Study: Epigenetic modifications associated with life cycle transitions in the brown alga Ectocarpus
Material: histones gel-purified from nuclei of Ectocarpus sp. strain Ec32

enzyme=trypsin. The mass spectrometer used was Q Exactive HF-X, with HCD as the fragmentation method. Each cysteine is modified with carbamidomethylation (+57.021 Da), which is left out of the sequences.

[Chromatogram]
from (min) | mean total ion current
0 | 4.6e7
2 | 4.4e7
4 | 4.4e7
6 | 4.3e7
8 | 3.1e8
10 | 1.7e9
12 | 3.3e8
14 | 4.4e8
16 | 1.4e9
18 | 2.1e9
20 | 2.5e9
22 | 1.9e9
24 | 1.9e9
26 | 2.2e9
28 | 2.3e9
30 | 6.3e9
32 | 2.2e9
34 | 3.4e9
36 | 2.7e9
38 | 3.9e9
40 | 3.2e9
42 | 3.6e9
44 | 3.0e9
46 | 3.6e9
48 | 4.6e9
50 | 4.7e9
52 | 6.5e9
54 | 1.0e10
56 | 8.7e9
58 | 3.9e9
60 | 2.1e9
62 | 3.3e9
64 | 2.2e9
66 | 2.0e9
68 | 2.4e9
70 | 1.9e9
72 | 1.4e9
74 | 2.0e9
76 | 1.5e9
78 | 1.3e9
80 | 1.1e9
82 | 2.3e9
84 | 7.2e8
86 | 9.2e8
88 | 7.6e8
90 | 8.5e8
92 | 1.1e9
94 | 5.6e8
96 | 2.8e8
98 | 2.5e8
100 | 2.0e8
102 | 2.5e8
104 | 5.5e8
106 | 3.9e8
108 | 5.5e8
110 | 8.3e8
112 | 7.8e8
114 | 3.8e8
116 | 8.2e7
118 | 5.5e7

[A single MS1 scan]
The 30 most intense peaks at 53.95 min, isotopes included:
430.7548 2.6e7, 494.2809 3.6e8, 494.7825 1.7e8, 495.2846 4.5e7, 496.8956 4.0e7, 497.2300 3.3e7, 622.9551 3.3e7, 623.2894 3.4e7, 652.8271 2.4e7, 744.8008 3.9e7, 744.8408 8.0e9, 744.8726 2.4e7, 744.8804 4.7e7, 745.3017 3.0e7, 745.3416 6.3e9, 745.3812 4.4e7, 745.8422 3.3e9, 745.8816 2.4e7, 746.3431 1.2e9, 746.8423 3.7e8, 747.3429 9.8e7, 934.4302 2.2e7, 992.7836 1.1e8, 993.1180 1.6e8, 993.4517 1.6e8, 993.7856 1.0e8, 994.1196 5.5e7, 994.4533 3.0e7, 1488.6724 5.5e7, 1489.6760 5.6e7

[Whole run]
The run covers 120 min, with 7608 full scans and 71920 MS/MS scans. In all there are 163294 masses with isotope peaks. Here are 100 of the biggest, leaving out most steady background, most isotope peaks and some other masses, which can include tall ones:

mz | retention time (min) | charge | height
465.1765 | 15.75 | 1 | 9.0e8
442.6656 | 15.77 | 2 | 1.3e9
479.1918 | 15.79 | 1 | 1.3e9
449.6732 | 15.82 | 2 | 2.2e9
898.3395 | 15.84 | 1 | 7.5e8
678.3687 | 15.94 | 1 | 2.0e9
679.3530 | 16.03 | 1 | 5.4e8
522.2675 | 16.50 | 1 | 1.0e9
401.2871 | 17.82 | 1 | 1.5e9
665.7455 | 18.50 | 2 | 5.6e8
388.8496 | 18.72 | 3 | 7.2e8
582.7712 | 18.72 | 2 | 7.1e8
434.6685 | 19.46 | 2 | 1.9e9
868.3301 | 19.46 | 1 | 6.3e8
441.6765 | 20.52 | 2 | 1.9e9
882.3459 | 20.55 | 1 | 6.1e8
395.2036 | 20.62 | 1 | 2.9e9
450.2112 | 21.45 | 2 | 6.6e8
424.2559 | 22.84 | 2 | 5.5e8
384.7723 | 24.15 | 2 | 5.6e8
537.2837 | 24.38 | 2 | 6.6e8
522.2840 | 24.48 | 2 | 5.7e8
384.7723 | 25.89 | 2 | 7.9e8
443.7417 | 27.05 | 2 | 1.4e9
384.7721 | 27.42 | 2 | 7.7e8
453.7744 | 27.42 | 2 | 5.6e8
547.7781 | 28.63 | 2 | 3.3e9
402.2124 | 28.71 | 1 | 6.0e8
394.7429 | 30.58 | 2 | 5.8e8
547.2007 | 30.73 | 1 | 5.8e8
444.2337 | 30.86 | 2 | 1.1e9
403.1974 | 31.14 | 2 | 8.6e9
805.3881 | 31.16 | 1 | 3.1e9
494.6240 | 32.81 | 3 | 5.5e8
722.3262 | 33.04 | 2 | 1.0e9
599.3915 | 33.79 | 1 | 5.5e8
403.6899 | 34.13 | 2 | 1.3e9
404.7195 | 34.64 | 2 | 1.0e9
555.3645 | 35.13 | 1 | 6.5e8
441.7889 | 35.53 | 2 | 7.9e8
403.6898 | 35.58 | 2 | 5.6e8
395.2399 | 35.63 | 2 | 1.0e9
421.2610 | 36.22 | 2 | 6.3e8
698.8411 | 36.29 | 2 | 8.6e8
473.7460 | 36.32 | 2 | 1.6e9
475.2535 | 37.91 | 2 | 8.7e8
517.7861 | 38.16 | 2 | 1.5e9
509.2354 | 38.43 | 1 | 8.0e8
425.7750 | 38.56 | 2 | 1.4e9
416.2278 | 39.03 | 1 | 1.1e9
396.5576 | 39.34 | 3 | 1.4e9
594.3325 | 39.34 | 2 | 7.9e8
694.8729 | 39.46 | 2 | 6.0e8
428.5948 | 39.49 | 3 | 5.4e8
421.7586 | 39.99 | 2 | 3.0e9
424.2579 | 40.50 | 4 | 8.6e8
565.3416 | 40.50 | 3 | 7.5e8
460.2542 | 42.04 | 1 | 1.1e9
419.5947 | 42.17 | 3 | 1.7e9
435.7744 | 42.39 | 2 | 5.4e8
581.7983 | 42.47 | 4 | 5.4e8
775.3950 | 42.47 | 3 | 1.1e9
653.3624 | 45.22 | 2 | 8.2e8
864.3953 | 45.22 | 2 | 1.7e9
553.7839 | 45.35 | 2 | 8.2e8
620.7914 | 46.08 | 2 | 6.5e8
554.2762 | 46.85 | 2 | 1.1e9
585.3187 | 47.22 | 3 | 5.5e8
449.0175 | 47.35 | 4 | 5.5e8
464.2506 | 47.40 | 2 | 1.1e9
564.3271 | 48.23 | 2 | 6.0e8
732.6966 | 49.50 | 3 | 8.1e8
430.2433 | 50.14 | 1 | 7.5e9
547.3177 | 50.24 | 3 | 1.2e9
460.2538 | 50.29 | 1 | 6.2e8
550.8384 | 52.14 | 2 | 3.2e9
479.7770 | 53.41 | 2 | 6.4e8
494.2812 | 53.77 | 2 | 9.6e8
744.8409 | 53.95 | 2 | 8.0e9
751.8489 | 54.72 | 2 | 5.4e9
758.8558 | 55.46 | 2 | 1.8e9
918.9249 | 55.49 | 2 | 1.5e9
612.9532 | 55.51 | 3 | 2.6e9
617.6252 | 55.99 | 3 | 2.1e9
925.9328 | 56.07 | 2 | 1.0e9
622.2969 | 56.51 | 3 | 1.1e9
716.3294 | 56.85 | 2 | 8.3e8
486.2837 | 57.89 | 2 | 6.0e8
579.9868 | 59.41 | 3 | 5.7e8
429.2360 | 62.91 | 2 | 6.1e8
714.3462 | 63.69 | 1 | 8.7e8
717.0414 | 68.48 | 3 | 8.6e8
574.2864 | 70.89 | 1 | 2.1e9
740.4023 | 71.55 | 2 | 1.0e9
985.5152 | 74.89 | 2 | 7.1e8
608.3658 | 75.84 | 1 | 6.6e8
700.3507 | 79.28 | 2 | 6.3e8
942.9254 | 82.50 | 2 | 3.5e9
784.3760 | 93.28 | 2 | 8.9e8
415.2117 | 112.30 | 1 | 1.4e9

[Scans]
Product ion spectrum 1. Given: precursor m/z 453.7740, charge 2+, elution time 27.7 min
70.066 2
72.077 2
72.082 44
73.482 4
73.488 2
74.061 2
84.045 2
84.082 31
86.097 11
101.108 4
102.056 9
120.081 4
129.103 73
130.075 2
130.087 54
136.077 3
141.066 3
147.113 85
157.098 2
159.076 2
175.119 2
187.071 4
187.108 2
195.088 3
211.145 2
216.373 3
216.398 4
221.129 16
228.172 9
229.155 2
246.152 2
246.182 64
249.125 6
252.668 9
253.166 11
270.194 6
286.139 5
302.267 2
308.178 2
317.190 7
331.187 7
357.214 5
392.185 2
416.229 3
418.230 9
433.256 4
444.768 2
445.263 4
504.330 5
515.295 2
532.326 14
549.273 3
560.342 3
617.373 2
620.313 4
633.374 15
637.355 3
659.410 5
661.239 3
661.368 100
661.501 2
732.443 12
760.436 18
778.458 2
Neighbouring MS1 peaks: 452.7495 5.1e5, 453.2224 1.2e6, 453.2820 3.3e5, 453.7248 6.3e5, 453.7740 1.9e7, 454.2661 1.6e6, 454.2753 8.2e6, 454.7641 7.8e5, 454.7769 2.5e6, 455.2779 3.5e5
Putative peptide: LRYVEVK
Match confidence: firm, 98%
Alternatives: -
Fragment matches: 72.082 -> Imm-V | 84.045 -> Imm-E-H2O | 84.082 -> Imm-K-NH3 | 86.097 -> Imm-L/I | 101.108 -> Imm-K | 102.056 -> Imm-E | 129.103 -> y1-H2O | 130.087 -> y1-NH3 | 136.077 -> Imm-Y | 147.113 -> y1 | 228.172 -> y2-H2O | 229.155 -> y2-NH3 | 246.182 -> y2 | 253.166 -> b2-NH3 | 270.194 -> b2 | 331.187 -> b5++ | 357.214 -> y3-H2O | 392.185 -> internal YVE | 416.229 -> b3-NH3 | 433.256 -> b3 | 444.768 -> precursor-H2O++ | 445.263 -> precursor-NH3++ | 504.330 -> a4 | 515.295 -> b4-NH3 | 532.326 -> b4 | 633.374 -> a5 | 637.355 -> y5 | 661.368 -> b5 | 732.443 -> a6 | 760.436 -> b6

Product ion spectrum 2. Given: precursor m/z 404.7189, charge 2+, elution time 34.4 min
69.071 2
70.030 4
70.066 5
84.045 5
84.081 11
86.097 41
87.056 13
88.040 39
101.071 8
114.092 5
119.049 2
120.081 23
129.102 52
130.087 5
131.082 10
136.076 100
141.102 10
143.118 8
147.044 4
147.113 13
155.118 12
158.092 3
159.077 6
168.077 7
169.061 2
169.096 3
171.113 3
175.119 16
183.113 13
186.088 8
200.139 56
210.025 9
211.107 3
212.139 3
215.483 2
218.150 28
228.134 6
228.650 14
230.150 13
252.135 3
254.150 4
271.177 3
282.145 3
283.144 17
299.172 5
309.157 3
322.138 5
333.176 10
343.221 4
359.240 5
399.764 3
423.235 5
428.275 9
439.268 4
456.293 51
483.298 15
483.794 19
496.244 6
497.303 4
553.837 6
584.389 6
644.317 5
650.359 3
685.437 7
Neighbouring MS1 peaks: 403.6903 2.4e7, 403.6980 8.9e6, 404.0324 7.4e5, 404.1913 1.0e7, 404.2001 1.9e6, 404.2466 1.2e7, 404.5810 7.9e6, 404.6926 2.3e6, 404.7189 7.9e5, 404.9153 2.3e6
Putative peptide: SANIFTR
Match confidence: fair, 65%
Alternatives: LQGSFTR (speculative, 15%)
The fragments do not clearly separate these candidates.
Fragment matches (best match): 86.097 -> Imm-L/I | 87.056 -> Imm-N | 120.081 -> Imm-F | 131.082 -> a2 | 158.092 -> y1-NH3 | 159.077 -> b2 | 175.119 -> y1 | 423.235 -> y3 | 650.359 -> y5

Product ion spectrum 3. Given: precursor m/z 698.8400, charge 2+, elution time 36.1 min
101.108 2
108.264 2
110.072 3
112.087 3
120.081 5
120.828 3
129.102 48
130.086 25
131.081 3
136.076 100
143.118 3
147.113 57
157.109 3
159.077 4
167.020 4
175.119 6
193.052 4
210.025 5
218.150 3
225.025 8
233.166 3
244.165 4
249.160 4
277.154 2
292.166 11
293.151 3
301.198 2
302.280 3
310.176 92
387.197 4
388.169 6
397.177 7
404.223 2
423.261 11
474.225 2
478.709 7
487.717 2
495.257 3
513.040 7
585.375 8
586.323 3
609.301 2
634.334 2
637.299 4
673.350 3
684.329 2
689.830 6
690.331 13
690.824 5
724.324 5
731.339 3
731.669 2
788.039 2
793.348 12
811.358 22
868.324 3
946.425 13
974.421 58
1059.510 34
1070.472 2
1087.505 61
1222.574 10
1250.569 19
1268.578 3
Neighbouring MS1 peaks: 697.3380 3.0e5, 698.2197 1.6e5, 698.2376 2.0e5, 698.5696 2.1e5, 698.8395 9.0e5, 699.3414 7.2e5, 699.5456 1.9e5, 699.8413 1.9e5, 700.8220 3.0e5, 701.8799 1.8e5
Putative peptide: RTESYSSYIYK
Match confidence: firm, 99%
Alternatives: -
Fragment matches: 101.108 -> Imm-K | 112.087 -> Imm-R-NH3 | 129.102 -> y1-H2O | 130.086 -> y1-NH3 | 136.076 -> Imm-Y | 147.113 -> y1 | 249.160 -> internal YI-CO | 277.154 -> internal YI | 292.166 -> y2-H2O | 293.151 -> y2-NH3 | 310.176 -> y2 | 387.197 -> b3 | 397.177 -> b7-H2O++ | 423.261 -> y3 | 474.225 -> b4 | 478.709 -> b8-H2O++ | 487.717 -> b8++ | 586.323 -> y4 | 609.301 -> a5 | 637.299 -> b5 | 673.350 -> y5 | 689.830 -> precursor-H2O++ | 690.331 -> precursor-NH3++ | 724.324 -> b6 | 793.348 -> b7-H2O | 811.358 -> b7 | 946.425 -> a8 | 974.421 -> b8 | 1059.510 -> a9 | 1070.472 -> b9-NH3 | 1087.505 -> b9 | 1222.574 -> y10-H2O | 1250.569 -> b10

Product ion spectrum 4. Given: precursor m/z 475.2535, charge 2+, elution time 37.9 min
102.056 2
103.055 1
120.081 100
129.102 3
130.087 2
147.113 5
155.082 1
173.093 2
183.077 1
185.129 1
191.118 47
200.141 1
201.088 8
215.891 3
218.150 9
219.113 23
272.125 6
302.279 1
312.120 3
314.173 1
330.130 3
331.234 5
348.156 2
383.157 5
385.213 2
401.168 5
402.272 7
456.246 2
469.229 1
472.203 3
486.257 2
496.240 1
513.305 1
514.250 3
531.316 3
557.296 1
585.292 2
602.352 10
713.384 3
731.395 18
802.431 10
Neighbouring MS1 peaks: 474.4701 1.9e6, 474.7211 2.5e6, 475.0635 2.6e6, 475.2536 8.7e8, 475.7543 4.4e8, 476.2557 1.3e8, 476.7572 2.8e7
Putative peptide: FAEAEALAK
Match confidence: firm, 99%
Alternatives: -
Fragment matches: 102.056 -> Imm-E | 120.081 -> Imm-F | 129.102 -> y1-H2O | 130.087 -> y1-NH3 | 147.113 -> y1 | 173.093 -> internal AE-CO | 183.077 -> internal AE-H2O | 185.129 -> internal AL | 191.118 -> a2 | 200.141 -> y2-H2O | 201.088 -> internal AE | 218.150 -> y2 | 219.113 -> b2 | 272.125 -> internal AEA | 312.120 -> internal EAE-H2O | 314.173 -> internal EAL | 330.130 -> internal EAE | 331.234 -> y3 | 348.156 -> b3 | 401.168 -> internal AEAE | 402.272 -> y4 | 513.305 -> y5-H2O | 531.316 -> y5 | 602.352 -> y6 | 713.384 -> y7-H2O | 731.395 -> y7 | 802.431 -> y8

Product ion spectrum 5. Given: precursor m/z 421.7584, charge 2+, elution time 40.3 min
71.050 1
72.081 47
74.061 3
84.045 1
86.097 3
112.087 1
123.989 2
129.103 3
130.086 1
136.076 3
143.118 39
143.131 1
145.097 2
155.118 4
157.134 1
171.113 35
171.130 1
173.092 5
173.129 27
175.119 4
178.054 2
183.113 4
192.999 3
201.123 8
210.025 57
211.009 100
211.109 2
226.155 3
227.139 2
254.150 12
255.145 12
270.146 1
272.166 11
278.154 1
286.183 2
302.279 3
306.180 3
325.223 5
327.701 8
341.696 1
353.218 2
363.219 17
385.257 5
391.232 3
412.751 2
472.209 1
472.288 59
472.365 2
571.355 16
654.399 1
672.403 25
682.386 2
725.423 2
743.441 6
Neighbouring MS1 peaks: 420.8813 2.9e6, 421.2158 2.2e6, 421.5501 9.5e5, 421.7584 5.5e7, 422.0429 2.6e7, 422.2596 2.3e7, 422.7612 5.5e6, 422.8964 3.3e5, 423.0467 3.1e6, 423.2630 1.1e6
Putative peptide: VATVSLPR
Match confidence: firm, 99%
Alternatives: -
Fragment matches: 72.081 -> Imm-V | 74.061 -> Imm-T | 86.097 -> Imm-L/I | 112.087 -> Imm-R-NH3 | 143.118 -> a2 | 145.097 -> internal AT-CO | 171.113 -> b2 | 173.092 -> internal AT | 173.129 -> internal TV-CO | 175.119 -> y1 | 183.113 -> internal TV-H2O | 201.123 -> internal TV | 254.150 -> b3-H2O | 255.145 -> y2-NH3 | 286.183 -> y5++ | 327.701 -> y6-H2O++ | 353.218 -> b4-H2O | 363.219 -> y7-H2O++ | 385.257 -> y3 | 412.751 -> precursor-H2O++ | 472.288 -> y4 | 654.399 -> y6-H2O | 672.403 -> y6 | 725.423 -> y7-H2O | 743.441 -> y7

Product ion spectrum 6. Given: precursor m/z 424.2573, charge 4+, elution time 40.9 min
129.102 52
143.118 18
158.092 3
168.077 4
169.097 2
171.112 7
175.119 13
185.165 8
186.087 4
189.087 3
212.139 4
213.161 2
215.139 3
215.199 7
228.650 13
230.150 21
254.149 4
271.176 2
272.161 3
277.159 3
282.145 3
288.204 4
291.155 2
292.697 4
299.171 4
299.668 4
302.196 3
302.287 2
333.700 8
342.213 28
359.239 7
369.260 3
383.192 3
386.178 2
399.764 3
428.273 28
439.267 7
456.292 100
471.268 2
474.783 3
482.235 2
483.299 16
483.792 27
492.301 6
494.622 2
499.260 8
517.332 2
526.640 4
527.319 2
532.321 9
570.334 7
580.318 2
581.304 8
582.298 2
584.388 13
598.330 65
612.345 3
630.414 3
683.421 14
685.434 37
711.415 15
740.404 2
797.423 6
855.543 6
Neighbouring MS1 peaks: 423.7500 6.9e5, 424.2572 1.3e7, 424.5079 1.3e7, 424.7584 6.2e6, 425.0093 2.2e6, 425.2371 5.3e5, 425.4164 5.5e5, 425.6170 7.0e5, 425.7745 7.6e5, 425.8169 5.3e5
Putative peptide: VLRDNIQGITKPAIR
Match confidence: firm, 99%
Alternatives: -
Fragment matches: 143.118 -> internal GI-CO | 158.092 -> y1-NH3 | 169.097 -> internal PA | 171.112 -> internal GI | 175.119 -> y1 | 185.165 -> a2 | 186.087 -> internal QG | 212.139 -> internal TK-H2O | 213.161 -> b2 | 215.139 -> internal IT | 228.650 -> y4++ | 230.150 -> internal TK | 254.149 -> internal GIT-H2O | 271.176 -> y2-NH3 | 272.161 -> internal GIT | 288.204 -> y2 | 291.155 -> b5-NH3++ | 292.697 -> y5++ | 299.171 -> internal IQG | 299.668 -> b5++ | 342.213 -> y3-NH3 | 359.239 -> y3 | 369.260 -> b3 | 386.178 -> internal RDN | 399.764 -> y7++ | 428.273 -> y8++ | 439.267 -> y4-NH3 | 456.292 -> y4 | 483.299 -> y9-H2O++ | 483.792 -> y9-NH3++ | 492.301 -> y9++ | 494.622 -> y13+++ | 499.260 -> internal LRDN | 532.321 -> y14+++ | 570.334 -> a5 | 580.318 -> b5-H2O | 581.304 -> b5-NH3 | 584.388 -> y5 | 598.330 -> b5 | 683.421 -> a6 | 685.434 -> y6 | 711.415 -> b6 | 855.543 -> y8

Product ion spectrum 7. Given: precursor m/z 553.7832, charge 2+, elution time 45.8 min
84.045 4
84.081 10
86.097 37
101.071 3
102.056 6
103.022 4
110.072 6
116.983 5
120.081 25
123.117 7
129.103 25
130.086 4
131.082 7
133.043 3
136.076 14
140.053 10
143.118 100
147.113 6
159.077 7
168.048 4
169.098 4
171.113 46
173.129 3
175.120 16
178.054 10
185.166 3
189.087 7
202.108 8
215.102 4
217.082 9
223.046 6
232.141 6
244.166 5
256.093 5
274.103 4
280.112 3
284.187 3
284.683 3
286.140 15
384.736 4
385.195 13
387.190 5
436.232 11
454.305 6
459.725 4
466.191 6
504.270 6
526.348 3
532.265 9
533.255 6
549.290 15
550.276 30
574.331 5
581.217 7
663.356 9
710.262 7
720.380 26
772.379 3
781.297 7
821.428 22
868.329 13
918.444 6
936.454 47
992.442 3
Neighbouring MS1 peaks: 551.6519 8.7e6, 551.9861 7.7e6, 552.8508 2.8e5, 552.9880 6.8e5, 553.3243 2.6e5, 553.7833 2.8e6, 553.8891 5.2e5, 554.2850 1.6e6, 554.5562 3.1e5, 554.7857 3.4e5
Putative peptide: AVDTGINGFGR
Match confidence: firm, 99%
Alternatives: -
Fragment matches: 86.097 -> Imm-L/I | 120.081 -> Imm-F | 131.082 -> internal TG-CO | 143.118 -> a2 | 159.077 -> internal TG | 171.113 -> b2 | 175.120 -> y1 | 189.087 -> internal DT-CO | 215.102 -> internal VD | 217.082 -> internal DT | 232.141 -> y2 | 256.093 -> internal DTG-H2O | 274.103 -> internal DTG | 286.140 -> b3 | 387.190 -> b4 | 436.232 -> y4 | 459.725 -> y9-H2O++ | 550.276 -> y5 | 663.356 -> y6 | 720.380 -> y7 | 821.428 -> y8 | 918.444 -> y9-H2O | 936.454 -> y9

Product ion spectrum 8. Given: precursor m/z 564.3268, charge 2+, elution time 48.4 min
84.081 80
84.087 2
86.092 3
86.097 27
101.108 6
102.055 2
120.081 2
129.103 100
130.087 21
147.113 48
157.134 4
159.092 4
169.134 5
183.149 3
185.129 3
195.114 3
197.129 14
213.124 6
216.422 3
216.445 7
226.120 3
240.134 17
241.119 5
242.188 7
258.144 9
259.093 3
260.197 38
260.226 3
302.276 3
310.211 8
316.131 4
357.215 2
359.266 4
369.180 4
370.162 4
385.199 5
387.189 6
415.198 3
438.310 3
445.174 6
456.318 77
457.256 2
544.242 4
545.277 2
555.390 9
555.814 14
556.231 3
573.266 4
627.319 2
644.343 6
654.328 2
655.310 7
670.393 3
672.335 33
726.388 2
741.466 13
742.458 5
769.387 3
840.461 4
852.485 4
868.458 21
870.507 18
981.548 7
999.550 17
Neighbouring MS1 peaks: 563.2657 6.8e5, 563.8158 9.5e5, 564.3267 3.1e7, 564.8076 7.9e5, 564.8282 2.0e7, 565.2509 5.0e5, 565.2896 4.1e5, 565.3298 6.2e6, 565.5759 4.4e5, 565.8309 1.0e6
Putative peptide: KEEWVPVLK
Match confidence: firm, 99%
Alternatives: -
Fragment matches: 84.081 -> Imm-K-NH3 | 86.097 -> Imm-L/I | 101.108 -> a1 | 102.055 -> Imm-E | 129.103 -> y1-H2O | 130.087 -> y1-NH3 | 147.113 -> y1 | 159.092 -> Imm-W | 169.134 -> internal VP-CO | 197.129 -> internal VP | 240.134 -> b2-H2O | 241.119 -> b2-NH3 | 242.188 -> y2-H2O | 258.144 -> b2 | 259.093 -> internal EE | 260.197 -> y2 | 310.211 -> internal PVL | 316.131 -> internal EW | 359.266 -> y3 | 369.180 -> b3-H2O | 370.162 -> b3-NH3 | 385.199 -> b6++ | 387.189 -> b3 | 415.198 -> internal EWV | 438.310 -> y4-H2O | 445.174 -> internal EEW | 456.318 -> y4 | 544.242 -> internal EEWV | 555.390 -> y5 | 555.814 -> precursor-NH3++ | 573.266 -> b4 | 644.343 -> a5 | 654.328 -> b5-H2O | 655.310 -> b5-NH3 | 672.335 -> b5 | 741.466 -> y6 | 769.387 -> b6 | 840.461 -> a7 | 868.458 -> b7 | 870.507 -> y7 | 981.548 -> b8 | 999.550 -> y8

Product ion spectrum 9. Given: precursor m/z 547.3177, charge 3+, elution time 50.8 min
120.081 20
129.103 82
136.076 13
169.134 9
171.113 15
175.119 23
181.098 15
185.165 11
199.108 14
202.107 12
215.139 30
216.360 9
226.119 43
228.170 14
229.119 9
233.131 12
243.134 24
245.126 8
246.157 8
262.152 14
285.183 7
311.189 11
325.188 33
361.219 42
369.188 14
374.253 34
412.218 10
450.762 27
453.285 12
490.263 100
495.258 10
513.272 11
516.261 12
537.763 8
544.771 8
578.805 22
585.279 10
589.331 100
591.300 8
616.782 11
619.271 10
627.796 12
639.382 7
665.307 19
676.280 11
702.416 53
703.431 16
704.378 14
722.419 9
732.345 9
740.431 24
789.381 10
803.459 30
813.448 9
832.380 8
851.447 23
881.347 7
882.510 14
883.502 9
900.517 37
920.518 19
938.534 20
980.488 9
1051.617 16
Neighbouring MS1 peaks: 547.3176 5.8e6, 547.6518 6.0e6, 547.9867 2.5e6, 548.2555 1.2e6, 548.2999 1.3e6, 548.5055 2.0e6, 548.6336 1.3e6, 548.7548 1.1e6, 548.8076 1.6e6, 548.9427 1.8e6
Putative peptide: KVPQVSTPTLVEVSR
Match confidence: firm, 99%
Alternatives: -
Fragment matches: 171.113 -> internal TP-CO | 175.119 -> y1 | 181.098 -> internal TP-H2O | 199.108 -> internal TP | 215.139 -> internal TL | 226.119 -> internal PQ | 228.170 -> b2 | 229.119 -> internal VE | 245.126 -> y2-NH3 | 262.152 -> y2 | 311.189 -> b6-H2O++ | 325.188 -> internal VPQ | 361.219 -> y3 | 412.218 -> internal PQVS | 450.762 -> y8++ | 453.285 -> b4 | 490.263 -> y4 | 513.272 -> internal PQVST | 589.331 -> y5 | 639.382 -> b6 | 702.416 -> y6 | 722.419 -> b7-H2O | 740.431 -> b7 | 803.459 -> y7 | 882.510 -> y8-H2O | 900.517 -> y8 | 920.518 -> b9-H2O | 938.534 -> b9 | 1051.617 -> b10

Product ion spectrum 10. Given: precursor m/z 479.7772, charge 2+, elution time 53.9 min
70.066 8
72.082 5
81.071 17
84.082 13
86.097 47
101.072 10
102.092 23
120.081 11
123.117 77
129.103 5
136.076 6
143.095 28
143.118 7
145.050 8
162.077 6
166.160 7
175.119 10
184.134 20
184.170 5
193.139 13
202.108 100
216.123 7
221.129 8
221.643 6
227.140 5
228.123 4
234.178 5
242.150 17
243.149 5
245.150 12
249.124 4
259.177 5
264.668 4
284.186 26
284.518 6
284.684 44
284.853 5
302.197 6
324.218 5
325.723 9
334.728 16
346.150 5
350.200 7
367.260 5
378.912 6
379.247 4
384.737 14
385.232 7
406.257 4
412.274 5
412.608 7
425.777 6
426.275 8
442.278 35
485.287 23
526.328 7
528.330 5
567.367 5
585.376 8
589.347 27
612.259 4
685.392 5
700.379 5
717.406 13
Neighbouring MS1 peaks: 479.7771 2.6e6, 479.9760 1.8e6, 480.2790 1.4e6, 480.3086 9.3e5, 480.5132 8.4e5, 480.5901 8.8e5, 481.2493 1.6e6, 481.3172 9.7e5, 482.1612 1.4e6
Putative peptide: AGLQFPVAR
Match confidence: good, 95%
Alternatives: -
Fragment matches: 70.066 -> Imm-P | 72.082 -> Imm-V | 86.097 -> Imm-L/I | 101.072 -> a2 | 120.081 -> Imm-F | 175.119 -> y1 | 221.643 -> y4++ | 242.150 -> b3 | 442.278 -> y4 | 589.347 -> y5 | 700.379 -> y6-NH3 | 717.406 -> y6

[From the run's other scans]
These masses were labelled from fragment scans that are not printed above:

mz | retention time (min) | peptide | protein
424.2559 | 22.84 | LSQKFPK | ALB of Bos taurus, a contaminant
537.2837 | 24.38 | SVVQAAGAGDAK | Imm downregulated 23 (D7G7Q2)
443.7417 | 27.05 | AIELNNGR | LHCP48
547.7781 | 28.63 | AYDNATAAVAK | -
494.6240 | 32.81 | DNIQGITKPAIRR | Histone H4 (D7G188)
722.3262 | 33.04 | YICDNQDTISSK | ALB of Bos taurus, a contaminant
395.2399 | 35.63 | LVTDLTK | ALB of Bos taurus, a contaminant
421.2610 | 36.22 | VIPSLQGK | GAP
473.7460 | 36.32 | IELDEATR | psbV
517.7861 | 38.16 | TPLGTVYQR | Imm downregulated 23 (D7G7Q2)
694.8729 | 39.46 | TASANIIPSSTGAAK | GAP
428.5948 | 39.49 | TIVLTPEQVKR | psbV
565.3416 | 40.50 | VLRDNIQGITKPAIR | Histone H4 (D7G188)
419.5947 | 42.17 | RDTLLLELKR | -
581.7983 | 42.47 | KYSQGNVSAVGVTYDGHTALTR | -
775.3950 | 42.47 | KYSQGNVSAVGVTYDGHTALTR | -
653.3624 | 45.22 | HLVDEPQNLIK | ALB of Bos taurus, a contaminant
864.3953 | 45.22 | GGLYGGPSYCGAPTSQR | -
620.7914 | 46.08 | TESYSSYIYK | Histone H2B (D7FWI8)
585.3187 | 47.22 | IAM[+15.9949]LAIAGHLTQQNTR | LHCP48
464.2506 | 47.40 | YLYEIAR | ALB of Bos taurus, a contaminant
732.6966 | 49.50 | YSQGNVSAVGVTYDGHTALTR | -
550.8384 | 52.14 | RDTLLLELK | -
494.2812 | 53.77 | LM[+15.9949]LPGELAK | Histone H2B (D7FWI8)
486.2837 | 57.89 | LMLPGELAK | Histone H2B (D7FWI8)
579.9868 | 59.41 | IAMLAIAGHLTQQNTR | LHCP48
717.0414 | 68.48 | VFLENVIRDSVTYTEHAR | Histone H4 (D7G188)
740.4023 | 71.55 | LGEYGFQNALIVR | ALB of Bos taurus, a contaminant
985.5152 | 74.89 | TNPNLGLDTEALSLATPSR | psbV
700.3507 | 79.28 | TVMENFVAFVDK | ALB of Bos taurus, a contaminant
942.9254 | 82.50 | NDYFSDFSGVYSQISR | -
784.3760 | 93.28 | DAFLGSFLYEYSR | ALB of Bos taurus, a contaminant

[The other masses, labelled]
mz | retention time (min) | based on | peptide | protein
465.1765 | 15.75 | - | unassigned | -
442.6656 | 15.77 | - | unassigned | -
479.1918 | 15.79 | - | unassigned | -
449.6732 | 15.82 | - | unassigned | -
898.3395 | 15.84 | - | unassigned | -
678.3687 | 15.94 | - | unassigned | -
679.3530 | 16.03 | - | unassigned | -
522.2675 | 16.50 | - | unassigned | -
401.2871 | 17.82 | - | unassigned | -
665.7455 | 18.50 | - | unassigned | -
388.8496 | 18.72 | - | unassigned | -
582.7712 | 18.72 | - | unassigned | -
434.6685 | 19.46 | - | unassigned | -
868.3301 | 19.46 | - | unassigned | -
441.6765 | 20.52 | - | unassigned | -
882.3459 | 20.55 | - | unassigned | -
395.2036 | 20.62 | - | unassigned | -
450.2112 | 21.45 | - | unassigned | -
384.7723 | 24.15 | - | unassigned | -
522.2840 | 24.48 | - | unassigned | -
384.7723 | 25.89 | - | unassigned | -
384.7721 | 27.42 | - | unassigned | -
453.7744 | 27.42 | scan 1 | LRYVEVK | LHCP48
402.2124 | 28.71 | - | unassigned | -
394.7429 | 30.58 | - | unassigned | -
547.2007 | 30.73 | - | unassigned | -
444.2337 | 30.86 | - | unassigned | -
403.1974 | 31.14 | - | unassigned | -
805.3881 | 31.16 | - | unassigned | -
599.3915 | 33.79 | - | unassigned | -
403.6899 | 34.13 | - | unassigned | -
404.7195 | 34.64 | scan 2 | SANIFTR (uncertain) | psbV, if the peptide is right
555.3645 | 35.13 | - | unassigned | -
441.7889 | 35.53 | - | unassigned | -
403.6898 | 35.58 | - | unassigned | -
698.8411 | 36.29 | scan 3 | RTESYSSYIYK | Histone H2B (D7FWI8)
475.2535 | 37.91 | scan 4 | FAEAEALAK | Imm downregulated 23 (D7G7Q2)
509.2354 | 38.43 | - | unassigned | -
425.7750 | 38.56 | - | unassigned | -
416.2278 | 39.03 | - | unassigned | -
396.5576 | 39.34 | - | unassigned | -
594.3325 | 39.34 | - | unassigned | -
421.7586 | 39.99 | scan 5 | VATVSLPR | Trypsin (P00761) of Sus scrofa, a contaminant
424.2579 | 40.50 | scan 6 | VLRDNIQGITKPAIR | Histone H4 (D7G188)
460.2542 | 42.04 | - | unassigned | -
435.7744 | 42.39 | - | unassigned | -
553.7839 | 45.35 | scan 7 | AVDTGINGFGR | GAP
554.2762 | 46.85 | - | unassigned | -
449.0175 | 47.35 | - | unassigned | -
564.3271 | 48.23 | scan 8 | KEEWVPVLK | Ferredoxin component (D8LQ48)
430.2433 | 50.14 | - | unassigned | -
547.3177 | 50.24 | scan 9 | KVPQVSTPTLVEVSR | ALB of Bos taurus, a contaminant
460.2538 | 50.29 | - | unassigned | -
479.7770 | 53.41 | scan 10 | AGLQFPVAR | a variant or close relative of Histone H2A (D7G193)
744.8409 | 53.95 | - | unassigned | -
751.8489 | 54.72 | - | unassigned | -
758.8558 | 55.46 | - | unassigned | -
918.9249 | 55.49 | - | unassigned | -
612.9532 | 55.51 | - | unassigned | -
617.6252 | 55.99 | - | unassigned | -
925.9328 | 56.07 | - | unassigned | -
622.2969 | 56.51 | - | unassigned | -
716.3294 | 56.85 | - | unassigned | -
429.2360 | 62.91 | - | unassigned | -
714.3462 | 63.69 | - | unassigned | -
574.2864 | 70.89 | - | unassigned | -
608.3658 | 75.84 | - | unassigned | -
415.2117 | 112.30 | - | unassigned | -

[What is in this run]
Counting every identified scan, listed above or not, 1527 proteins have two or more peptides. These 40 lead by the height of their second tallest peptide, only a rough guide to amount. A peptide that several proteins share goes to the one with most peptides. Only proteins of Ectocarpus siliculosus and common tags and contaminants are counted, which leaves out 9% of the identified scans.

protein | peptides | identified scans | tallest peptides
Albumin (ALB, P02769, Bos taurus), a common contaminant | 177 | 860 | 1.5e9 1.2e9 1.1e9
Photosystem II extrinsic protein V (psbV, D1J771) | 52 | 234 | 1.6e9 1.0e9 7.1e8
Imm downregulated 23 (Esi_0085_0010, D7G7Q2) | 56 | 209 | 1.5e9 8.7e8 6.6e8
Histone H2B (Esi_0037_0094, D7FWI8) | 50 | 244 | 9.6e8 8.6e8 6.5e8
Histone H4 (Esi_0442_0011, D7G188) | 47 | 242 | 8.6e8 8.6e8 8.6e8
Histone H2A (Esi_0442_0017, D7G193) | 32 | 94 | 2.0e9 6.4e8 4.6e8
Glyceraldehyde-3-phosphate dehydrogenase (GAP, D7FSU9) | 87 | 394 | 8.2e8 6.3e8 6.0e8
Light harvesting complex protein (LHCP48, D8LNK6) | 93 | 283 | 1.4e9 5.7e8 5.6e8
Photosystem I reaction center subunit II (psaD, D1J785) | 46 | 160 | 5.2e8 5.2e8 2.4e8
Ribulose bisphosphate carboxylase small subunit (rbcS, P24395) | 40 | 193 | 4.9e8 4.8e8 2.6e8
Manganese stabilising protein (PsbO, D8LG03) | 89 | 273 | 4.0e8 3.7e8 2.4e8
Histone H3 (Esi_0059_0077, D7FWI7) | 23 | 64 | 1.2e9 3.7e8 3.5e8
Ferredoxin component (Esi_0059_0038, D8LQ48) | 40 | 97 | 6.0e8 3.6e8 3.3e8
Trypsin (P00761, Sus scrofa), a common contaminant | 18 | 83 | 3.0e9 3.2e8 2.3e8
Photosystem II 11 kDa protein (PSB, D8LJ72) | 27 | 112 | 4.5e8 3.0e8 2.2e8
Extrinsic protein in photosystem II (Esi_0099_0089, D8LUC2) | 60 | 222 | 4.5e8 2.8e8 2.6e8
40S ribosomal protein S18 (Esi_0174_0006, D8LGL2) | 35 | 89 | 1.8e8 1.7e8 1.3e8
Peptidyl-prolyl cis-trans isomerase (Esi_0014_0052, D8LET8) | 31 | 76 | 2.4e8 1.5e8 1.4e8
Photosystem II 12 kDa extrinsic protein (PSB, D7G9E0) | 16 | 53 | 2.1e8 1.4e8 9.1e7
Alkaline phosphatase (Esi_0016_0048, D7FLI4) | 51 | 100 | 2.6e8 1.3e8 6.0e7
Ribulose bisphosphate carboxylase large chain (rbcL, D1J7D6) | 50 | 95 | 1.6e8 1.3e8 1.1e8
RxLR effector protein (Esi_0022_0100, D8LIG5) | 26 | 52 | 1.8e8 1.2e8 6.3e7
Uncharacterized protein (Esi_0003_0221, D7FW46) | 10 | 46 | 5.0e8 1.2e8 6.5e7
40S ribosomal protein S25 (Esi_0090_0028, D8LTW6) | 18 | 33 | 1.3e8 1.2e8 7.1e7
Keratin, type II cytoskeletal 1 (KRT1, P04264, Homo sapiens), a common contaminant | 57 | 82 | 1.5e8 1.1e8 3.8e7
Adhesin domain-containing protein (Esi_0024_0144, D8LJ91) | 56 | 163 | 1.8e8 9.8e7 5.9e7
Uncharacterized protein (Esi_0012_0107, D8LDI8) | 18 | 29 | 1.7e8 9.6e7 4.0e7
ATP synthase subunit beta, chloroplastic (atpB, D1J7B4) | 66 | 202 | 2.1e8 9.3e7 8.1e7
nucleoside-diphosphate kinase (Esi_0101_0041, D7FGR6) | 16 | 51 | 9.4e7 9.2e7 1.8e7
Large ribosomal subunit protein eL14 domain-containing protein (Esi_0118_0023, D7FI71) | 27 | 55 | 1.4e8 8.5e7 3.9e7
ferredoxin--NADP(+) reductase (Esi_0112_0005, D8LCX8) | 41 | 118 | 2.9e8 8.4e7 2.8e7
40S ribosomal protein S19 (Esi_0187_0055, D7FP92) | 23 | 70 | 1.1e8 8.3e7 6.0e7
Elongation factor 1-alpha (EEF1A2, D7FZS6) | 34 | 71 | 1.0e8 8.2e7 3.5e7
Photosystem I reaction center subunit III (psaF, D1J7A8) | 18 | 44 | 1.6e8 8.1e7 7.8e7
Actin (ACT1, D7FQK6) | 57 | 125 | 8.9e7 8.0e7 5.0e7
ATP synthase subunit alpha, chloroplastic (atpA, D1J797) | 62 | 115 | 1.3e8 8.0e7 7.0e7
50S ribosomal protein L24, chloroplastic (Esi_0091_0005, D7G8N0) | 30 | 79 | 8.2e7 7.7e7 2.2e7
Cytochrome b559 subunit alpha (psbE, D1J7D5) | 9 | 35 | 1.2e8 7.5e7 4.6e7
Similar to Uncharacterized protein conserved in bacteria with a cystatin-like fold (Esi_0015_0187, D8LFP0) | 29 | 57 | 7.3e7 7.3e7 4.3e7
60S ribosomal protein L31 (Esi_0141_0063, D8LF70) | 33 | 54 | 1.3e8 7.3e7 5.7e7